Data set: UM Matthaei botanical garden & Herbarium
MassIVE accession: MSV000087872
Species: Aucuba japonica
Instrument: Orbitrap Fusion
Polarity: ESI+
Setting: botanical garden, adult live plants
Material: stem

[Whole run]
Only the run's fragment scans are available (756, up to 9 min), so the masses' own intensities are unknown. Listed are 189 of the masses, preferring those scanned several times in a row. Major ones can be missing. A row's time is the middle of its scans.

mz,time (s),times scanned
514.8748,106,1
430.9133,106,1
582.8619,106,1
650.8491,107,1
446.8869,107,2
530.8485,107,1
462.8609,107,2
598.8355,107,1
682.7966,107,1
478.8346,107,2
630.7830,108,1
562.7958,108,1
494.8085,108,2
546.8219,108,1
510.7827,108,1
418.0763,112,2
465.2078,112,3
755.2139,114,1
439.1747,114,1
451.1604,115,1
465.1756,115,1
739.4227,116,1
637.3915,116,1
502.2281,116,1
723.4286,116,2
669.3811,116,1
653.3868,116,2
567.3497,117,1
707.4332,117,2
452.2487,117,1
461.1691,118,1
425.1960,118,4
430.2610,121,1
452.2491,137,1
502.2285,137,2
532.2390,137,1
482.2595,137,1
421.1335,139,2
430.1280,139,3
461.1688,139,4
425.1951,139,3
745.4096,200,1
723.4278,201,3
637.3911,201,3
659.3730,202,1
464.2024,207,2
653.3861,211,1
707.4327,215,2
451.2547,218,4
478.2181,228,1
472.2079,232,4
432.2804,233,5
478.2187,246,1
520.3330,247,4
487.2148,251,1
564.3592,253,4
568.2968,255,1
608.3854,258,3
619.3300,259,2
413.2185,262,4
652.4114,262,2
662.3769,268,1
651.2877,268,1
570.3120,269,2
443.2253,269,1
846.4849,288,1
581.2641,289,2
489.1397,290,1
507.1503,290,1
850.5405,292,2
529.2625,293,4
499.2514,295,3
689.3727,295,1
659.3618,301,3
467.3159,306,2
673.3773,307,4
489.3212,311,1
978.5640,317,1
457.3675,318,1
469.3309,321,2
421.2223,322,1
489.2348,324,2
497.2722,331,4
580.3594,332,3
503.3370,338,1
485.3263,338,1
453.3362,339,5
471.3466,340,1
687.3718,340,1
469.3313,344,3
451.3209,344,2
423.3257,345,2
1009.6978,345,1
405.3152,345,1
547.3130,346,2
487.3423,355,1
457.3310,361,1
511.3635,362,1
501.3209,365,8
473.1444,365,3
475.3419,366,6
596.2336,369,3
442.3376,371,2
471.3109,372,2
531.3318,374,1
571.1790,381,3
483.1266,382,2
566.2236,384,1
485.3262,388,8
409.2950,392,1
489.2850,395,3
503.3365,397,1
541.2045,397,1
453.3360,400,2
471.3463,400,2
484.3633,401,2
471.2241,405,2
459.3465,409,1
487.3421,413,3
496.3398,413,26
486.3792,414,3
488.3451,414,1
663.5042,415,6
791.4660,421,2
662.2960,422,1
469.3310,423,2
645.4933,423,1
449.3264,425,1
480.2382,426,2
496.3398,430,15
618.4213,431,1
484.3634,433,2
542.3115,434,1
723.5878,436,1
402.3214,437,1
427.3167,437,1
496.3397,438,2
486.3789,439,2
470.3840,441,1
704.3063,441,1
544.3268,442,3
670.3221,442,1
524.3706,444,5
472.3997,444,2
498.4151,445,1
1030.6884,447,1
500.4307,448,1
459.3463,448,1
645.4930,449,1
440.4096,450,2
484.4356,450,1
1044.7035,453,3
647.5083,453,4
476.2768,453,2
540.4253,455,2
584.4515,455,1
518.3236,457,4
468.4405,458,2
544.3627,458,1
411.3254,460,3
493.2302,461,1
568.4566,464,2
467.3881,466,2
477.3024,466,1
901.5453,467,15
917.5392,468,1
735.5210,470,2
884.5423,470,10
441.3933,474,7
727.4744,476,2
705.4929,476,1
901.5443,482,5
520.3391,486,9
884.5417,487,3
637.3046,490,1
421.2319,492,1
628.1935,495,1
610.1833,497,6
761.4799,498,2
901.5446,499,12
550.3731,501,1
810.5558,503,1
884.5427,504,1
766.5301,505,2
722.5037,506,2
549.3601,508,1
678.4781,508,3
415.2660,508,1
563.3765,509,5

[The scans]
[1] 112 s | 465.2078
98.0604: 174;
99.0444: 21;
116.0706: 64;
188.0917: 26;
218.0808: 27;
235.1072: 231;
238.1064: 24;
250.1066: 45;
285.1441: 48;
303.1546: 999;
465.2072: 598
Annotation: [M+H]+ of C19H32N2O11; a weak lead is COC1=C(NC(CCC(N)=O)COC2OC(CO)C(O)C(O)C2O)CC(O)(CO)CC1=O or something close to it.
Peaks: 98.0604 C5H8NO+; 116.0706 C5H10NO2+; 235.1072 C12H15N2O3+; 285.1441 C13H21N2O5+; 303.1546 C13H23N2O6+; 465.2072 precursor
Possible structures for C19H32N2O11 [M+H]+ (probability): 0.26 COC1=C(NC(CCC(N)=O)COC2OC(CO)C(O)C(O)C2O)CC(O)(CO)CC1=O; 0.13 COC1=C(NC(CCC(N)=O)COC2C(CO)OC(O)C(O)C2O)CC(O)(CO)CC1=O; 0.61 none of these

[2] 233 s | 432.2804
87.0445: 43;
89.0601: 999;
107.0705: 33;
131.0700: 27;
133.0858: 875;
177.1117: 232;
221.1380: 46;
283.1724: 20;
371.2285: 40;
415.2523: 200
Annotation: [M+NH4]+ of C18H38O10, probably Nonaethylene glycol, OCCOCCOCCOCCOCCOCCOCCOCCOCCO. Likely class: Organooxygen compounds.
Peaks: 87.0445 C4H7O2+; 89.0601 C4H9O2+ (*CCOCCO); 133.0858 C6H13O3+ (*CCOCCOCCO); 177.1117 C8H17O4+ (*CCOCCOCCOCCO); 221.1380 C10H21O5+ (*CCOCCOCCOCCOCCO)
Possible structures for C18H38O10 [M+NH4]+ (probability): 0.88 Nonaethylene glycol, OCCOCCOCCOCCOCCOCCOCCOCCOCCO; 0.12 none of these

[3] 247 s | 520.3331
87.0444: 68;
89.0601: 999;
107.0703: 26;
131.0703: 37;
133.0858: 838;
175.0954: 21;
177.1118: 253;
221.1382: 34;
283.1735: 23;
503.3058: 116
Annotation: undecaethylene glycol, C22H46O12, [M+NH4]+, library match (level 2). SMILES OCCOCCOCCOCCOCCOCCOCCOCCOCCOCCOCCO Regioisomers cannot be ruled out by MS2.
Peaks: 87.0444 C4H7O2+; 89.0601 C4H9O2+ (*CCOCCO); 131.0703 C6H11O3+; 133.0858 C6H13O3+ (*CCOCCOCCO); 177.1118 C8H17O4+ (*CCOCCOCCOCCO); 221.1382 C10H21O5+ (*CCOCCOCCOCCOCCO); 503.3058 C22H47O12+ (loss of NH3)

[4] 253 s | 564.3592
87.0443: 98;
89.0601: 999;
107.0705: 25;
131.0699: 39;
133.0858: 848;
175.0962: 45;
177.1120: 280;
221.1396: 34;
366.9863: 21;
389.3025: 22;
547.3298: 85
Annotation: Neutral formula C24H50O13 ([M+NH4]+); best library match dodecaethylene glycol, SMILES OCCOCCOCCOCCOCCOCCOCCOCCOCCOCCOCCOCCO.
Peaks: 87.0443 C4H7O2+; 89.0601 C4H9O2+ (*CCOCCO); 131.0699 C6H11O3+; 133.0858 C6H13O3+ (*CCOCCOCCO); 175.0962 C8H15O4+; 177.1120 C8H17O4+ (*CCOCCOCCOCCO); 221.1396 C10H21O5+ (*CCOCCOCCOCCOCCO)

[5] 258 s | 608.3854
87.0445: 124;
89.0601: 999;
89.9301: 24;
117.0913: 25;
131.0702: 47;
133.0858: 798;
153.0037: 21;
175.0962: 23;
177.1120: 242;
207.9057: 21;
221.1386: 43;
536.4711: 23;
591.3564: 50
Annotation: C26H54O14, [M+NH4]+: HO-PEG13-OH or an isomer (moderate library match). OCCOCCOCCOCCOCCOCCOCCOCCOCCOCCOCCOCCOCCO.
Peaks: 87.0445 C4H7O2+; 89.0601 C4H9O2+; 117.0913 C6H13O2+; 133.0858 C6H13O3+; 177.1120 C8H17O4+; 221.1386 C10H21O5+

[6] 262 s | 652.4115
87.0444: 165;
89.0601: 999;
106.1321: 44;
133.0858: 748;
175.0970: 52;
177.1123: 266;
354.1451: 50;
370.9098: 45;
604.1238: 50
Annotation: [M+NH4]+ of C28H58O15, probably HO-PEG14-OH, OCCOCCOCCOCCOCCOCCOCCOCCOCCOCCOCCOCCOCCOCCO.
Peaks: 87.0444 C4H7O2+; 89.0601 C4H9O2+ (*CCOCCO); 133.0858 C6H13O3+ (*CCOCCOCCO); 175.0970 C8H15O4+; 177.1123 C8H17O4+ (*CCOCCOCCOCCO)
Possible structures for C28H58O15 [M+NH4]+ (probability): 0.85 HO-PEG14-OH, OCCOCCOCCOCCOCCOCCOCCOCCOCCOCCOCCOCCOCCOCCO; 0.15 none of these

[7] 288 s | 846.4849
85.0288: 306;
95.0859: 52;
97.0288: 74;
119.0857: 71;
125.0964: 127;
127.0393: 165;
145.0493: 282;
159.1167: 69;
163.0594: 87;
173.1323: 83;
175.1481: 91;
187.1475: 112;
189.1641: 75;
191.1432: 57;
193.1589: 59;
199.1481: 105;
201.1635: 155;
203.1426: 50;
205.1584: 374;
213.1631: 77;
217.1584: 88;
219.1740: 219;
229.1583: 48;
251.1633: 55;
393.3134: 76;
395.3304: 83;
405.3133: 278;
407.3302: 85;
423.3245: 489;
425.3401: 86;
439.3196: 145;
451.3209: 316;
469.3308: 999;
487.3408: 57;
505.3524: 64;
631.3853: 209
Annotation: [M+NH4]+ of C42H68O16; a weak lead is CC1(C)CCC2(C(=O)OC3OC(CO)C(O)C(O)C3OC3OC(CO)C(O)C(O)C3O)CCC3(C)C(=CCC4C5(C)CC(O)C(O)C(C)(CO)C5CCC43C)C2C1O or something close to it.
Peaks: 85.0288 C4H5O2+; 95.0859 C7H11+; 97.0288 C5H5O2+; 119.0857 C9H11+; 125.0964 C8H13O+; 127.0393 C6H7O3+; 145.0493 C6H9O4+; 159.1167 C12H15+; 173.1323 C13H17+; 175.1481 C13H19+; 189.1641 C14H21+; 191.1432 C13H19O+; 193.1589 C13H21O+; 199.1481 C15H19+; 201.1635 C15H21+; 203.1426 C14H19O+; 205.1584 C14H21O+; 217.1584 C15H21O+; 219.1740 C15H23O+; 229.1583 C16H21O+; 395.3304 C28H43O+; 407.3302 C29H43O+; 439.3196 C29H43O3+; 451.3209 C30H43O3+; 469.3308 C30H45O4+; 487.3408 C30H47O5+; 505.3524 C30H49O6+

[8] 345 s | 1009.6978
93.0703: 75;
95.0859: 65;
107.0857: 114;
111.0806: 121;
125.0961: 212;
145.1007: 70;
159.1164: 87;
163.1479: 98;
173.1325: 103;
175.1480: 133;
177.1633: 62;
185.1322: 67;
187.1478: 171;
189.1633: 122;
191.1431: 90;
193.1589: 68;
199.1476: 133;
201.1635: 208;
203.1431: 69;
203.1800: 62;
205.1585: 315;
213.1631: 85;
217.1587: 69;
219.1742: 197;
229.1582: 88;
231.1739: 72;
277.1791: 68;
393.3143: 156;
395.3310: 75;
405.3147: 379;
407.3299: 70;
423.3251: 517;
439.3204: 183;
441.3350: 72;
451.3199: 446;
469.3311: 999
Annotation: [2M+H]+ of C30H48O6; a weak lead is Arjungenin, CC1(C)CCC2(C(=O)O)CCC3(C)C(=CCC4C5(C)CC(O)C(O)C(C)(CO)C5CCC43C)C2C1O or something close to it. This ion alone may not settle the call.
Peaks: 93.0703 C7H9+; 95.0859 C7H11+; 107.0857 C8H11+; 111.0806 C7H11O+; 125.0961 C8H13O+; 145.1007 C11H13+; 159.1164 C12H15+; 163.1479 C12H19+; 173.1325 C13H17+; 175.1480 C13H19+; 177.1633 C13H21+; 185.1322 C14H17+; 187.1478 C14H19+; 191.1431 C13H19O+; 193.1589 C13H21O+; 199.1476 C15H19+; 201.1635 C15H21+; 203.1431 C14H19O+; 203.1800 C15H23+; 205.1585 C14H21O+; 217.1587 C15H21O+; 219.1742 C15H23O+; 229.1582 C16H21O+; 231.1739 C16H23O+; 393.3143 C28H41O+; 395.3310 C28H43O+; 405.3147 C29H41O+; 407.3299 C29H43O+; 423.3251 C29H43O2+; 439.3204 C29H43O3+; 451.3199 C30H43O3+; 469.3311 C30H45O4+

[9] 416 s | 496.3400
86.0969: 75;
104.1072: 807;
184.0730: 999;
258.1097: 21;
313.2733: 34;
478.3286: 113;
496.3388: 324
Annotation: Lipid: LPC 16:0 (C24H50NO7P, [M+H]+). The spectrum gives chain length, not branching or attachment site.
Peaks: 86.0969 C5H12N+; 104.1072 C5H14NO+; 184.0730 C5H15NO4P+; 478.3286 C24H49NO6P+ (loss of H2O); 496.3388 precursor

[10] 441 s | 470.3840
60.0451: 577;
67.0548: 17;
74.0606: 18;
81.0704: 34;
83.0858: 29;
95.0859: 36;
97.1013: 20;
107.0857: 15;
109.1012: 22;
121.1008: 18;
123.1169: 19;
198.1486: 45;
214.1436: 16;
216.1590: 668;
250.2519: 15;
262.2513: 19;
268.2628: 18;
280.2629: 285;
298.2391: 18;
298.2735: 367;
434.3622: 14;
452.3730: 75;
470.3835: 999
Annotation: A weak lead: Cer 27:2;O4, C27H51NO5, [M+H]+.
Peaks: 60.0451 C2H6NO+; 81.0704 C6H9+; 83.0858 C6H11+; 95.0859 C7H11+; 198.1486 C11H20NO2+; 216.1590 C11H22NO3+; 280.2629 C18H34NO+; 298.2735 C18H36NO2+; 452.3730 C27H50NO4+ (loss of H2O); 470.3835 precursor

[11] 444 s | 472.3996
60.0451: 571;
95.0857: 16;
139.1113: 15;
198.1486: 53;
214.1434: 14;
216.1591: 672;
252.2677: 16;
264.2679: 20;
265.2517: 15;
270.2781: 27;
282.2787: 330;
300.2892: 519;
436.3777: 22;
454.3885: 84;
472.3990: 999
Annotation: A weak lead: Cer 27:1;O4, C27H53NO5, [M+H]+.
Peaks: 60.0451 C2H6NO+; 198.1486 C11H20NO2+; 216.1591 C11H22NO3+; 282.2787 C18H36NO+; 300.2892 C18H38NO2+; 454.3885 C27H52NO4+ (loss of H2O); 472.3990 precursor

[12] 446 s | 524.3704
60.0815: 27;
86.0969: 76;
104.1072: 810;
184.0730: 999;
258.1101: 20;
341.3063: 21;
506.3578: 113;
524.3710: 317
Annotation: Level 3: LPC 18:0 | C26H54NO7P | [M+H]+.
Peaks: 86.0969 C5H12N+; 104.1072 C5H14NO+; 184.0730 C5H15NO4P+; 524.3710 precursor

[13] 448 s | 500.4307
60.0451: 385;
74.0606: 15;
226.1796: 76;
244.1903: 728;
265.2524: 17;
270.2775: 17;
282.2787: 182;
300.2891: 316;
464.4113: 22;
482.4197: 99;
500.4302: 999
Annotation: [M+H]+ of Cer 29:1;O4, C29H57NO5.
Peaks: 60.0451 C2H6NO+; 244.1903 C13H26NO3+; 282.2787 C18H36NO+; 300.2891 C18H38NO2+; 482.4197 C29H56NO4+ (loss of H2O); 500.4302 precursor

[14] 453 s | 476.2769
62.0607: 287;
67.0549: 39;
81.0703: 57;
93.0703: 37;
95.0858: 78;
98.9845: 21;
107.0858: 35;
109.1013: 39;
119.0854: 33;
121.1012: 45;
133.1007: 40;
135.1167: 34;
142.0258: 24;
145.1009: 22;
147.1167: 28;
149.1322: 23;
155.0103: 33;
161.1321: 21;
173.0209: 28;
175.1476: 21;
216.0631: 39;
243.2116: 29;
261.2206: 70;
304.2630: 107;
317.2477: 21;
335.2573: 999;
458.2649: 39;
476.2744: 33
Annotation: [M+H]+ of LPE 18:3, C23H42NO7P (rule-based lipid annotation). Double-bond position and branching are not determined.
Peaks: 62.0607 C2H8NO+; 81.0703 C6H9+; 95.0858 C7H11+; 121.1012 C9H13+; 133.1007 C10H13+; 304.2630 C20H34NO+; 335.2573 C21H35O3+; 476.2744 precursor

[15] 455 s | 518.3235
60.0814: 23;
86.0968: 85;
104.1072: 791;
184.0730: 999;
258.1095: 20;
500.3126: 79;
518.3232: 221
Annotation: Level 3: LPC 18:3 | C26H48NO7P | [M+H]+. Double-bond position and branching are not determined.
Peaks: 86.0968 C5H12N+; 104.1072 C5H14NO+; 184.0730 C5H15NO4P+; 500.3126 C26H47NO6P+ (loss of H2O); 518.3232 precursor

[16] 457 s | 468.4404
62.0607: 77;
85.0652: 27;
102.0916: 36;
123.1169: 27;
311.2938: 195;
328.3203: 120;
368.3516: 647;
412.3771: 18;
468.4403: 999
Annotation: [M+H]+ of C29H57NO3; probably CCCCCCCCCCCCCCCCCC(=O)OCCN1C(C)(C)CC(O)CC1(C)C or a near isomer.
Peaks: 62.0607 C2H8NO+; 85.0652 C5H9O+; 102.0916 C5H12NO+; 123.1169 C9H15+; 311.2938 C20H39O2+; 328.3203 C20H42NO2+; 368.3516 C23H46NO2+; 468.4403 precursor

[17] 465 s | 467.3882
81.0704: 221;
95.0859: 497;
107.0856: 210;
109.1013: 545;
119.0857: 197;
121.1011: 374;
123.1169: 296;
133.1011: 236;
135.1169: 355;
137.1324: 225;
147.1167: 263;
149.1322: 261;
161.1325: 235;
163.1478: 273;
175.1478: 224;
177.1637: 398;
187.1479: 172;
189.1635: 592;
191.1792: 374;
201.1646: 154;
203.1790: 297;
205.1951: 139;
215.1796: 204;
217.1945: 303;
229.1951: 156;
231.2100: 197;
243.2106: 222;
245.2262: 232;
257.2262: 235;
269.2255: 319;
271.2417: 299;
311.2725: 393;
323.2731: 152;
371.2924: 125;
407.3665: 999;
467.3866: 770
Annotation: [M+H-H2O]+ of 4,5,9,9,13,20,20-heptamethyl-24-oxahexacyclo[17.3.2.0<1,18>.0<4,17>.0<5,14>.0< 8,13>]tetracos-10-yl acetate (C32H52O3); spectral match. C1OC2C3C4CCC5C6(C)CCC(OC(C)=O)C(C)(C)C6CCC5(C)C4(C)CCC13CCC2(C)C Regioisomers cannot be ruled out by MS2.
Peaks: 81.0704 C6H9+; 95.0859 C7H11+; 107.0856 C8H11+; 109.1013 C8H13+; 119.0857 C9H11+; 121.1011 C9H13+; 123.1169 C9H15+; 133.1011 C10H13+; 135.1169 C10H15+; 137.1324 C10H17+; 147.1167 C11H15+; 149.1322 C11H17+; 161.1325 C12H17+; 163.1478 C12H19+; 175.1478 C13H19+; 177.1637 C13H21+; 187.1479 C14H19+; 189.1635 C14H21+; 191.1792 C14H23+; 201.1646 C15H21+; 203.1790 C15H23+; 205.1951 C15H25+; 215.1796 C16H23+; 229.1951 C17H25+; 243.2106 C18H27+; 245.2262 C18H29+; 257.2262 C19H29+; 271.2417 C20H31+; 407.3665 C30H47+ (loss of C2H4O2); 467.3866 precursor

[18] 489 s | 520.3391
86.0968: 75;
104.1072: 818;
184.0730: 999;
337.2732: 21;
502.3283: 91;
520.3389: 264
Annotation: LPC 18:2, C26H50NO7P, [M+H]+; lysophosphatidylcholine by its class-specific fragments. The chain is known only by its carbons and double bonds.
Peaks: 86.0968 C5H12N+; 104.1072 C5H14NO+; 184.0730 C5H15NO4P+; 502.3283 C26H49NO6P+ (loss of H2O); 520.3389 precursor

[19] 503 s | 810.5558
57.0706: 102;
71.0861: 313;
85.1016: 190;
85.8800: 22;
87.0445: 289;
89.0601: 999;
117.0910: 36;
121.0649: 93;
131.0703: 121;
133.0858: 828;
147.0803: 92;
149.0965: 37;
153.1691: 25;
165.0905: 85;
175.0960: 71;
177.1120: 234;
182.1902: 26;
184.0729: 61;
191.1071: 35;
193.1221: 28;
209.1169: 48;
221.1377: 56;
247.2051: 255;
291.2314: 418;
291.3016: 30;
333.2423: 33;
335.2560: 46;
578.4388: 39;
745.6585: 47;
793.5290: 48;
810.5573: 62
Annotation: [M+NH4]+ of C41H76O14; a weak lead is CCCCCCCCCc1ccc(OCCOCCOCCOCCOCCOCCOCCOCCOCCOCCOCCOCCOCCO)cc1 or something close to it.
Peaks: 57.0706 C4H9+; 71.0861 C5H11+; 85.1016 C6H13+; 87.0445 C4H7O2+; 89.0601 C4H9O2+; 121.0649 C8H9O+; 131.0703 C6H11O3+; 133.0858 C6H13O3+; 147.0803 C10H11O+; 165.0905 C10H13O2+; 175.0960 C8H15O4+; 177.1120 C8H17O4+; 209.1169 C12H17O3+; 247.2051 C17H27O+; 291.2314 C19H31O2+; 793.5290 C41H77O14+ (loss of NH3); 810.5573 precursor
Possible structures for C41H76O14 [M+NH4]+ (probability): 0.23 CCCCCCCCCc1ccc(OCCOCCOCCOCCOCCOCCOCCOCCOCCOCCOCCOCCOCCO)cc1; 0.05 CCCCCCC(C)(C)c1ccc(OCCOCCOCCOCCOCCOCCOCCOCCOCCOCCOCCOCCOCCO)cc1; 0.05 CCC(C)CCC(CC)c1ccc(OCCOCCOCCOCCOCCOCCOCCOCCOCCOCCOCCOCCOCCO)cc1; 0.03 CCCCCC(C)(CC)c1ccc(OCCOCCOCCOCCOCCOCCOCCOCCOCCOCCOCCOCCOCCO)cc1; 0.64 none of these

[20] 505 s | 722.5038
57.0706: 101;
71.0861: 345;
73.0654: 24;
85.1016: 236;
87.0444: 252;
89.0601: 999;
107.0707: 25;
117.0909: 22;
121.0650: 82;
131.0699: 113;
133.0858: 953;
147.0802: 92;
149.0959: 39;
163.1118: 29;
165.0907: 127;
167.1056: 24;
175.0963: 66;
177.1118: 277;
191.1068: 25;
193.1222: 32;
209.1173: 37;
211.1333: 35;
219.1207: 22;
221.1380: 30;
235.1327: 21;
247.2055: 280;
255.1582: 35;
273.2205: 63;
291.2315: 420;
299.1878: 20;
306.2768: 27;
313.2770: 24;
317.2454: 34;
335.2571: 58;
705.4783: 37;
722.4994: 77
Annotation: [M+NH4]+ of C37H68O12; a weak lead is CCCCCCCCCc1ccc(OCCOCCOCCOCCOCCOCCOCCOCCOCCOCCOCCO)cc1 or something close to it.
Peaks: 57.0706 C4H9+; 71.0861 C5H11+; 85.1016 C6H13+; 87.0444 C4H7O2+; 89.0601 C4H9O2+; 121.0650 C8H9O+; 131.0699 C6H11O3+; 133.0858 C6H13O3+; 147.0802 C10H11O+; 165.0907 C10H13O2+; 175.0963 C8H15O4+; 177.1118 C8H17O4+; 247.2055 C17H27O+; 291.2315 C19H31O2+; 722.4994 precursor
Possible structures for C37H68O12 [M+NH4]+ (probability): 0.37 CCCCCCCCCc1ccc(OCCOCCOCCOCCOCCOCCOCCOCCOCCOCCOCCO)cc1; 0.11 CCCCCCC(C)(C)c1ccc(OCCOCCOCCOCCOCCOCCOCCOCCOCCOCCOCCO)cc1; 0.06 CCC(C)CCC(CC)c1ccc(OCCOCCOCCOCCOCCOCCOCCOCCOCCOCCOCCO)cc1; 0.46 none of these

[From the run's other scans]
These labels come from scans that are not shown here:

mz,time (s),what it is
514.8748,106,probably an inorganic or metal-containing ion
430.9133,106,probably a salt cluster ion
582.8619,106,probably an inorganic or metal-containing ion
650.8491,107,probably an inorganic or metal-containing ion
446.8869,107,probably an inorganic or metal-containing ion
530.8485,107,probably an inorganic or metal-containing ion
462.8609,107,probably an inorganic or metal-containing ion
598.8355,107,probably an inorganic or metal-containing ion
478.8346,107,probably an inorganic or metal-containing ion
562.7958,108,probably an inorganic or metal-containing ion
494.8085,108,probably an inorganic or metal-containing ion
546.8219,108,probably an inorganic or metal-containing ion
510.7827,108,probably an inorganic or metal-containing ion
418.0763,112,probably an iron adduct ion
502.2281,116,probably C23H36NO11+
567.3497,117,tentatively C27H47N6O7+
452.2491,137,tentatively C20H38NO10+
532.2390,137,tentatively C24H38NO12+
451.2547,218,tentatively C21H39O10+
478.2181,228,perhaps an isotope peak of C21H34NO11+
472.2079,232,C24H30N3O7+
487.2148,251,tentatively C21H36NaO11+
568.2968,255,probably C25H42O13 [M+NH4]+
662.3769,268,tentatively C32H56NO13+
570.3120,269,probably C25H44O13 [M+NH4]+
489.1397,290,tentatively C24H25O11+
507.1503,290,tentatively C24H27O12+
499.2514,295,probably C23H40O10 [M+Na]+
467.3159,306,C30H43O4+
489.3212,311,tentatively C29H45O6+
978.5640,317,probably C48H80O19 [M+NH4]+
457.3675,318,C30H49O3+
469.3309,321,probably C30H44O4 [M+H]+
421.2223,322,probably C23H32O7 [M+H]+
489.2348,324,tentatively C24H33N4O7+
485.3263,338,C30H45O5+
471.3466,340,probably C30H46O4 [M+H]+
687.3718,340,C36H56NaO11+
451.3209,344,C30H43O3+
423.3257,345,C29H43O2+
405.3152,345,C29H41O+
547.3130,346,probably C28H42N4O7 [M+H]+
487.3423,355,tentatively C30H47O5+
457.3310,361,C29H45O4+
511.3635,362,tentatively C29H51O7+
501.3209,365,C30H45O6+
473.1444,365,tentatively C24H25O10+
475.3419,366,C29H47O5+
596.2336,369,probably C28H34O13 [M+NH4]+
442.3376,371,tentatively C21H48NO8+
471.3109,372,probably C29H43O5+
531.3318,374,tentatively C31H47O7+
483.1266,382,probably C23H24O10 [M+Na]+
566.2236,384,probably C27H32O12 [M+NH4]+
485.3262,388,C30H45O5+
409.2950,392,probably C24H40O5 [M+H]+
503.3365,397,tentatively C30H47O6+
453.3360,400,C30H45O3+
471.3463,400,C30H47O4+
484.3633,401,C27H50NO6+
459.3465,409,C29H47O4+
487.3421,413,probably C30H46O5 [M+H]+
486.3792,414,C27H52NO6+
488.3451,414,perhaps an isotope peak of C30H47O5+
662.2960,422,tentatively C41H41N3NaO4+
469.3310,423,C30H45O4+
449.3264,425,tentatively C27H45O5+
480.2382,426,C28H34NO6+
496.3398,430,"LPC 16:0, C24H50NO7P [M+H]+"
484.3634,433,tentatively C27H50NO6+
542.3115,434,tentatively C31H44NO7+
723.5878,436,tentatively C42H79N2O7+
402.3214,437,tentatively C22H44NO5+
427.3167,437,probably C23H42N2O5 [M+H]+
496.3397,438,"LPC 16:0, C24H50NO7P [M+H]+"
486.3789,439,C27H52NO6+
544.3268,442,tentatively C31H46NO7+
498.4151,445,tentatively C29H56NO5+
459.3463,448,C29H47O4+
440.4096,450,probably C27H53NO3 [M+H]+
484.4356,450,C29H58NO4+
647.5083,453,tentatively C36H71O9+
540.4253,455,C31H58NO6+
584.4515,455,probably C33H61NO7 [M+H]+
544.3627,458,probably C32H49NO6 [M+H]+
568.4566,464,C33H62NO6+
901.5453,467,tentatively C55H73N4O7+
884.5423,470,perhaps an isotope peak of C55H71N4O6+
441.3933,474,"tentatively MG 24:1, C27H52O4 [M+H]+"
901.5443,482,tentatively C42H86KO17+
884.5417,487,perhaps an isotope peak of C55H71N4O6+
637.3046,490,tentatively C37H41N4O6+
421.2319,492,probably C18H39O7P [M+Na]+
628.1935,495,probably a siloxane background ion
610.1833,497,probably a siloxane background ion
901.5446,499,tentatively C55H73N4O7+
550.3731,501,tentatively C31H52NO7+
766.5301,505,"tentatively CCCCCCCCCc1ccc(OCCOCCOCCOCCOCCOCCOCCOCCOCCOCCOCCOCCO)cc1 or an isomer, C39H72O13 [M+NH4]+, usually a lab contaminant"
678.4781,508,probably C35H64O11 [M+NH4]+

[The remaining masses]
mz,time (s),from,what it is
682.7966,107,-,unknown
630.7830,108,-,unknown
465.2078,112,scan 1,"tentatively COC1=C(NC(CCC(N)=O)COC2OC(CO)C(O)C(O)C2O)CC(O)(CO)CC1=O or an isomer, C19H32N2O11 [M+H]+"
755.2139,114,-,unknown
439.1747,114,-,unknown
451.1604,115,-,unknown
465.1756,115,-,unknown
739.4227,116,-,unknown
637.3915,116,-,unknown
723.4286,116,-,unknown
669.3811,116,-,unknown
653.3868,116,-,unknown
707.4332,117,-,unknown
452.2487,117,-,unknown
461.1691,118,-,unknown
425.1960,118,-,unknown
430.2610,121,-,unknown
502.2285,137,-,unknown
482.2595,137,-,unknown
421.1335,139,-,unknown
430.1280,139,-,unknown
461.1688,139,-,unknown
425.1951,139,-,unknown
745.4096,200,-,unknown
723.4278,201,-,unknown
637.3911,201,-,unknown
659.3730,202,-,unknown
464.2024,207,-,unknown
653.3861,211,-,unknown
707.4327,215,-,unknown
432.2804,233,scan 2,"likely Nonaethylene glycol, C18H38O10 [M+NH4]+, usually a lab contaminant"
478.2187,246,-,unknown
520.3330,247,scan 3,"putatively undecaethylene glycol, C22H46O12 [M+NH4]+, usually a lab contaminant"
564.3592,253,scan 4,"putatively dodecaethylene glycol, C24H50O13 [M+NH4]+, usually a lab contaminant"
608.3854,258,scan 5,"tentatively HO-PEG13-OH or an isomer, C26H54O14 [M+NH4]+, usually a lab contaminant"
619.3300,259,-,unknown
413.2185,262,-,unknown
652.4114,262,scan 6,"likely HO-PEG14-OH, C28H58O15 [M+NH4]+, usually a lab contaminant"
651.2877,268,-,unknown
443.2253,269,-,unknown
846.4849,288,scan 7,"tentatively CC1(C)CCC2(C(=O)OC3OC(CO)C(O)C(O)C3OC3OC(CO)C(O)C(O)C3O)CCC3(C)C(=CCC4C5(C)CC(O)C(O)C(C)(CO)C5CCC43C)C2C1O or an isomer, C42H68O16 [M+NH4]+"
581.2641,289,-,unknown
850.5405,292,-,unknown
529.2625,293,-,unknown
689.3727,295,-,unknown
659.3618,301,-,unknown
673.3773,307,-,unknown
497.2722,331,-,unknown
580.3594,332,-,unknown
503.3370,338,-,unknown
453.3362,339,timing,probably [M+H-H2O]+ of the molecule that gives 471.3466 (C30H46O4)
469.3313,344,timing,probably [M+H-2H2O]+ of the molecule that gives 1009.6978 (tentatively Arjungenin or an isomer)
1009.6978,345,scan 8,"tentatively Arjungenin or an isomer, C30H48O6 [2M+H]+"
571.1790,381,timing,probably [M+Na]+ of the molecule that gives 566.2236 (C27H32O12)
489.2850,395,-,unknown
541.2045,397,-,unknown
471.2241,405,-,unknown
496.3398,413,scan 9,"LPC 16:0, C24H50NO7P [M+H]+"
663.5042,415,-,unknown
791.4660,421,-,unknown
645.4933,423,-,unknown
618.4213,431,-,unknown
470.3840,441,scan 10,"tentatively Cer 27:2;O4, C27H51NO5 [M+H]+"
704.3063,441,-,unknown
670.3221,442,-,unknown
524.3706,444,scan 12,"LPC 18:0, C26H54NO7P [M+H]+"
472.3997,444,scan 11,"tentatively Cer 27:1;O4, C27H53NO5 [M+H]+"
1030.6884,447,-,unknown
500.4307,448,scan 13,"Cer 29:1;O4, C29H57NO5 [M+H]+"
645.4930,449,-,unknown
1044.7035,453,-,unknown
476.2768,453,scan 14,"LPE 18:3, C23H42NO7P [M+H]+"
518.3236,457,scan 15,"LPC 18:3, C26H48NO7P [M+H]+"
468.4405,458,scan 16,"likely CCCCCCCCCCCCCCCCCC(=O)OCCN1C(C)(C)CC(O)CC1(C)C or an isomer, C29H57NO3 [M+H]+, usually a lab contaminant"
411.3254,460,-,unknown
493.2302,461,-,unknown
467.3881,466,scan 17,"putatively 4,5,9,9,13,20,20-heptamethyl-24-oxahexacyclo[17.3.2.0<1,18>.0<4,17>.0<5,14>.0< 8,13>]tetracos-10-yl acetate, C32H52O3 [M+H-H2O]+"
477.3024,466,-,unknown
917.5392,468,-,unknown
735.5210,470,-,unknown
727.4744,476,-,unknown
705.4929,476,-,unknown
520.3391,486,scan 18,"LPC 18:2, C26H50NO7P [M+H]+"
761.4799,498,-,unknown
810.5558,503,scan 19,"tentatively CCCCCCCCCc1ccc(OCCOCCOCCOCCOCCOCCOCCOCCOCCOCCOCCOCCOCCO)cc1 or an isomer, C41H76O14 [M+NH4]+, usually a lab contaminant"
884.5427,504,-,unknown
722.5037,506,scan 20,"tentatively CCCCCCCCCc1ccc(OCCOCCOCCOCCOCCOCCOCCOCCOCCOCCOCCO)cc1 or an isomer, C37H68O12 [M+NH4]+, usually a lab contaminant"
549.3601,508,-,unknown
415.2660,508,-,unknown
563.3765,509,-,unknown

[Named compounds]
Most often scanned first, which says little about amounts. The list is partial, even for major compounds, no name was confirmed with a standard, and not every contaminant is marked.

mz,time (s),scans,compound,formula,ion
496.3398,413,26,LPC 16:0,C24H50NO7P,[M+H]+
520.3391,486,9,LPC 18:2,C26H50NO7P,[M+H]+
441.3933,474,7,tentatively MG 24:1,C27H52O4,[M+H]+
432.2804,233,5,"likely Nonaethylene glycol, usually a lab contaminant",C18H38O10,[M+NH4]+
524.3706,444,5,LPC 18:0,C26H54NO7P,[M+H]+
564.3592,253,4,"putatively dodecaethylene glycol, usually a lab contaminant",C24H50O13,[M+NH4]+
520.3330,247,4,"putatively undecaethylene glycol, usually a lab contaminant",C22H46O12,[M+NH4]+
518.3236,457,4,LPC 18:3,C26H48NO7P,[M+H]+
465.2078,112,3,tentatively COC1=C(NC(CCC(N)=O)COC2OC(CO)C(O)C(O)C2O)CC(O)(CO)CC1=O or an isomer,C19H32N2O11,[M+H]+
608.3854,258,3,"tentatively HO-PEG13-OH or an isomer, usually a lab contaminant",C26H54O14,[M+NH4]+
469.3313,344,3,tentatively Arjungenin or an isomer,C30H48O6,probably [M+H-2H2O]+
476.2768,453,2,LPE 18:3,C23H42NO7P,[M+H]+
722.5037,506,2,"tentatively CCCCCCCCCc1ccc(OCCOCCOCCOCCOCCOCCOCCOCCOCCOCCOCCO)cc1 or an isomer, usually a lab contaminant",C37H68O12,[M+NH4]+
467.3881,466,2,"putatively 4,5,9,9,13,20,20-heptamethyl-24-oxahexacyclo[17.3.2.0<1,18>.0<4,17>.0<5,14>.0< 8,13>]tetracos-10-yl acetate",C32H52O3,[M+H-H2O]+
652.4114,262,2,"likely HO-PEG14-OH, usually a lab contaminant",C28H58O15,[M+NH4]+
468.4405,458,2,"likely CCCCCCCCCCCCCCCCCC(=O)OCCN1C(C)(C)CC(O)CC1(C)C or an isomer, usually a lab contaminant",C29H57NO3,[M+H]+
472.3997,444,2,tentatively Cer 27:1;O4,C27H53NO5,[M+H]+
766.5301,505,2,"tentatively CCCCCCCCCc1ccc(OCCOCCOCCOCCOCCOCCOCCOCCOCCOCCOCCOCCO)cc1 or an isomer, usually a lab contaminant",C39H72O13,[M+NH4]+
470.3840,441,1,tentatively Cer 27:2;O4,C27H51NO5,[M+H]+
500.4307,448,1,Cer 29:1;O4,C29H57NO5,[M+H]+
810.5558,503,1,"tentatively CCCCCCCCCc1ccc(OCCOCCOCCOCCOCCOCCOCCOCCOCCOCCOCCOCCOCCO)cc1 or an isomer, usually a lab contaminant",C41H76O14,[M+NH4]+
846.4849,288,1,tentatively CC1(C)CCC2(C(=O)OC3OC(CO)C(O)C(O)C3OC3OC(CO)C(O)C(O)C3O)CCC3(C)C(=CCC4C5(C)CC(O)C(O)C(C)(CO)C5CCC43C)C2C1O or an isomer,C42H68O16,[M+NH4]+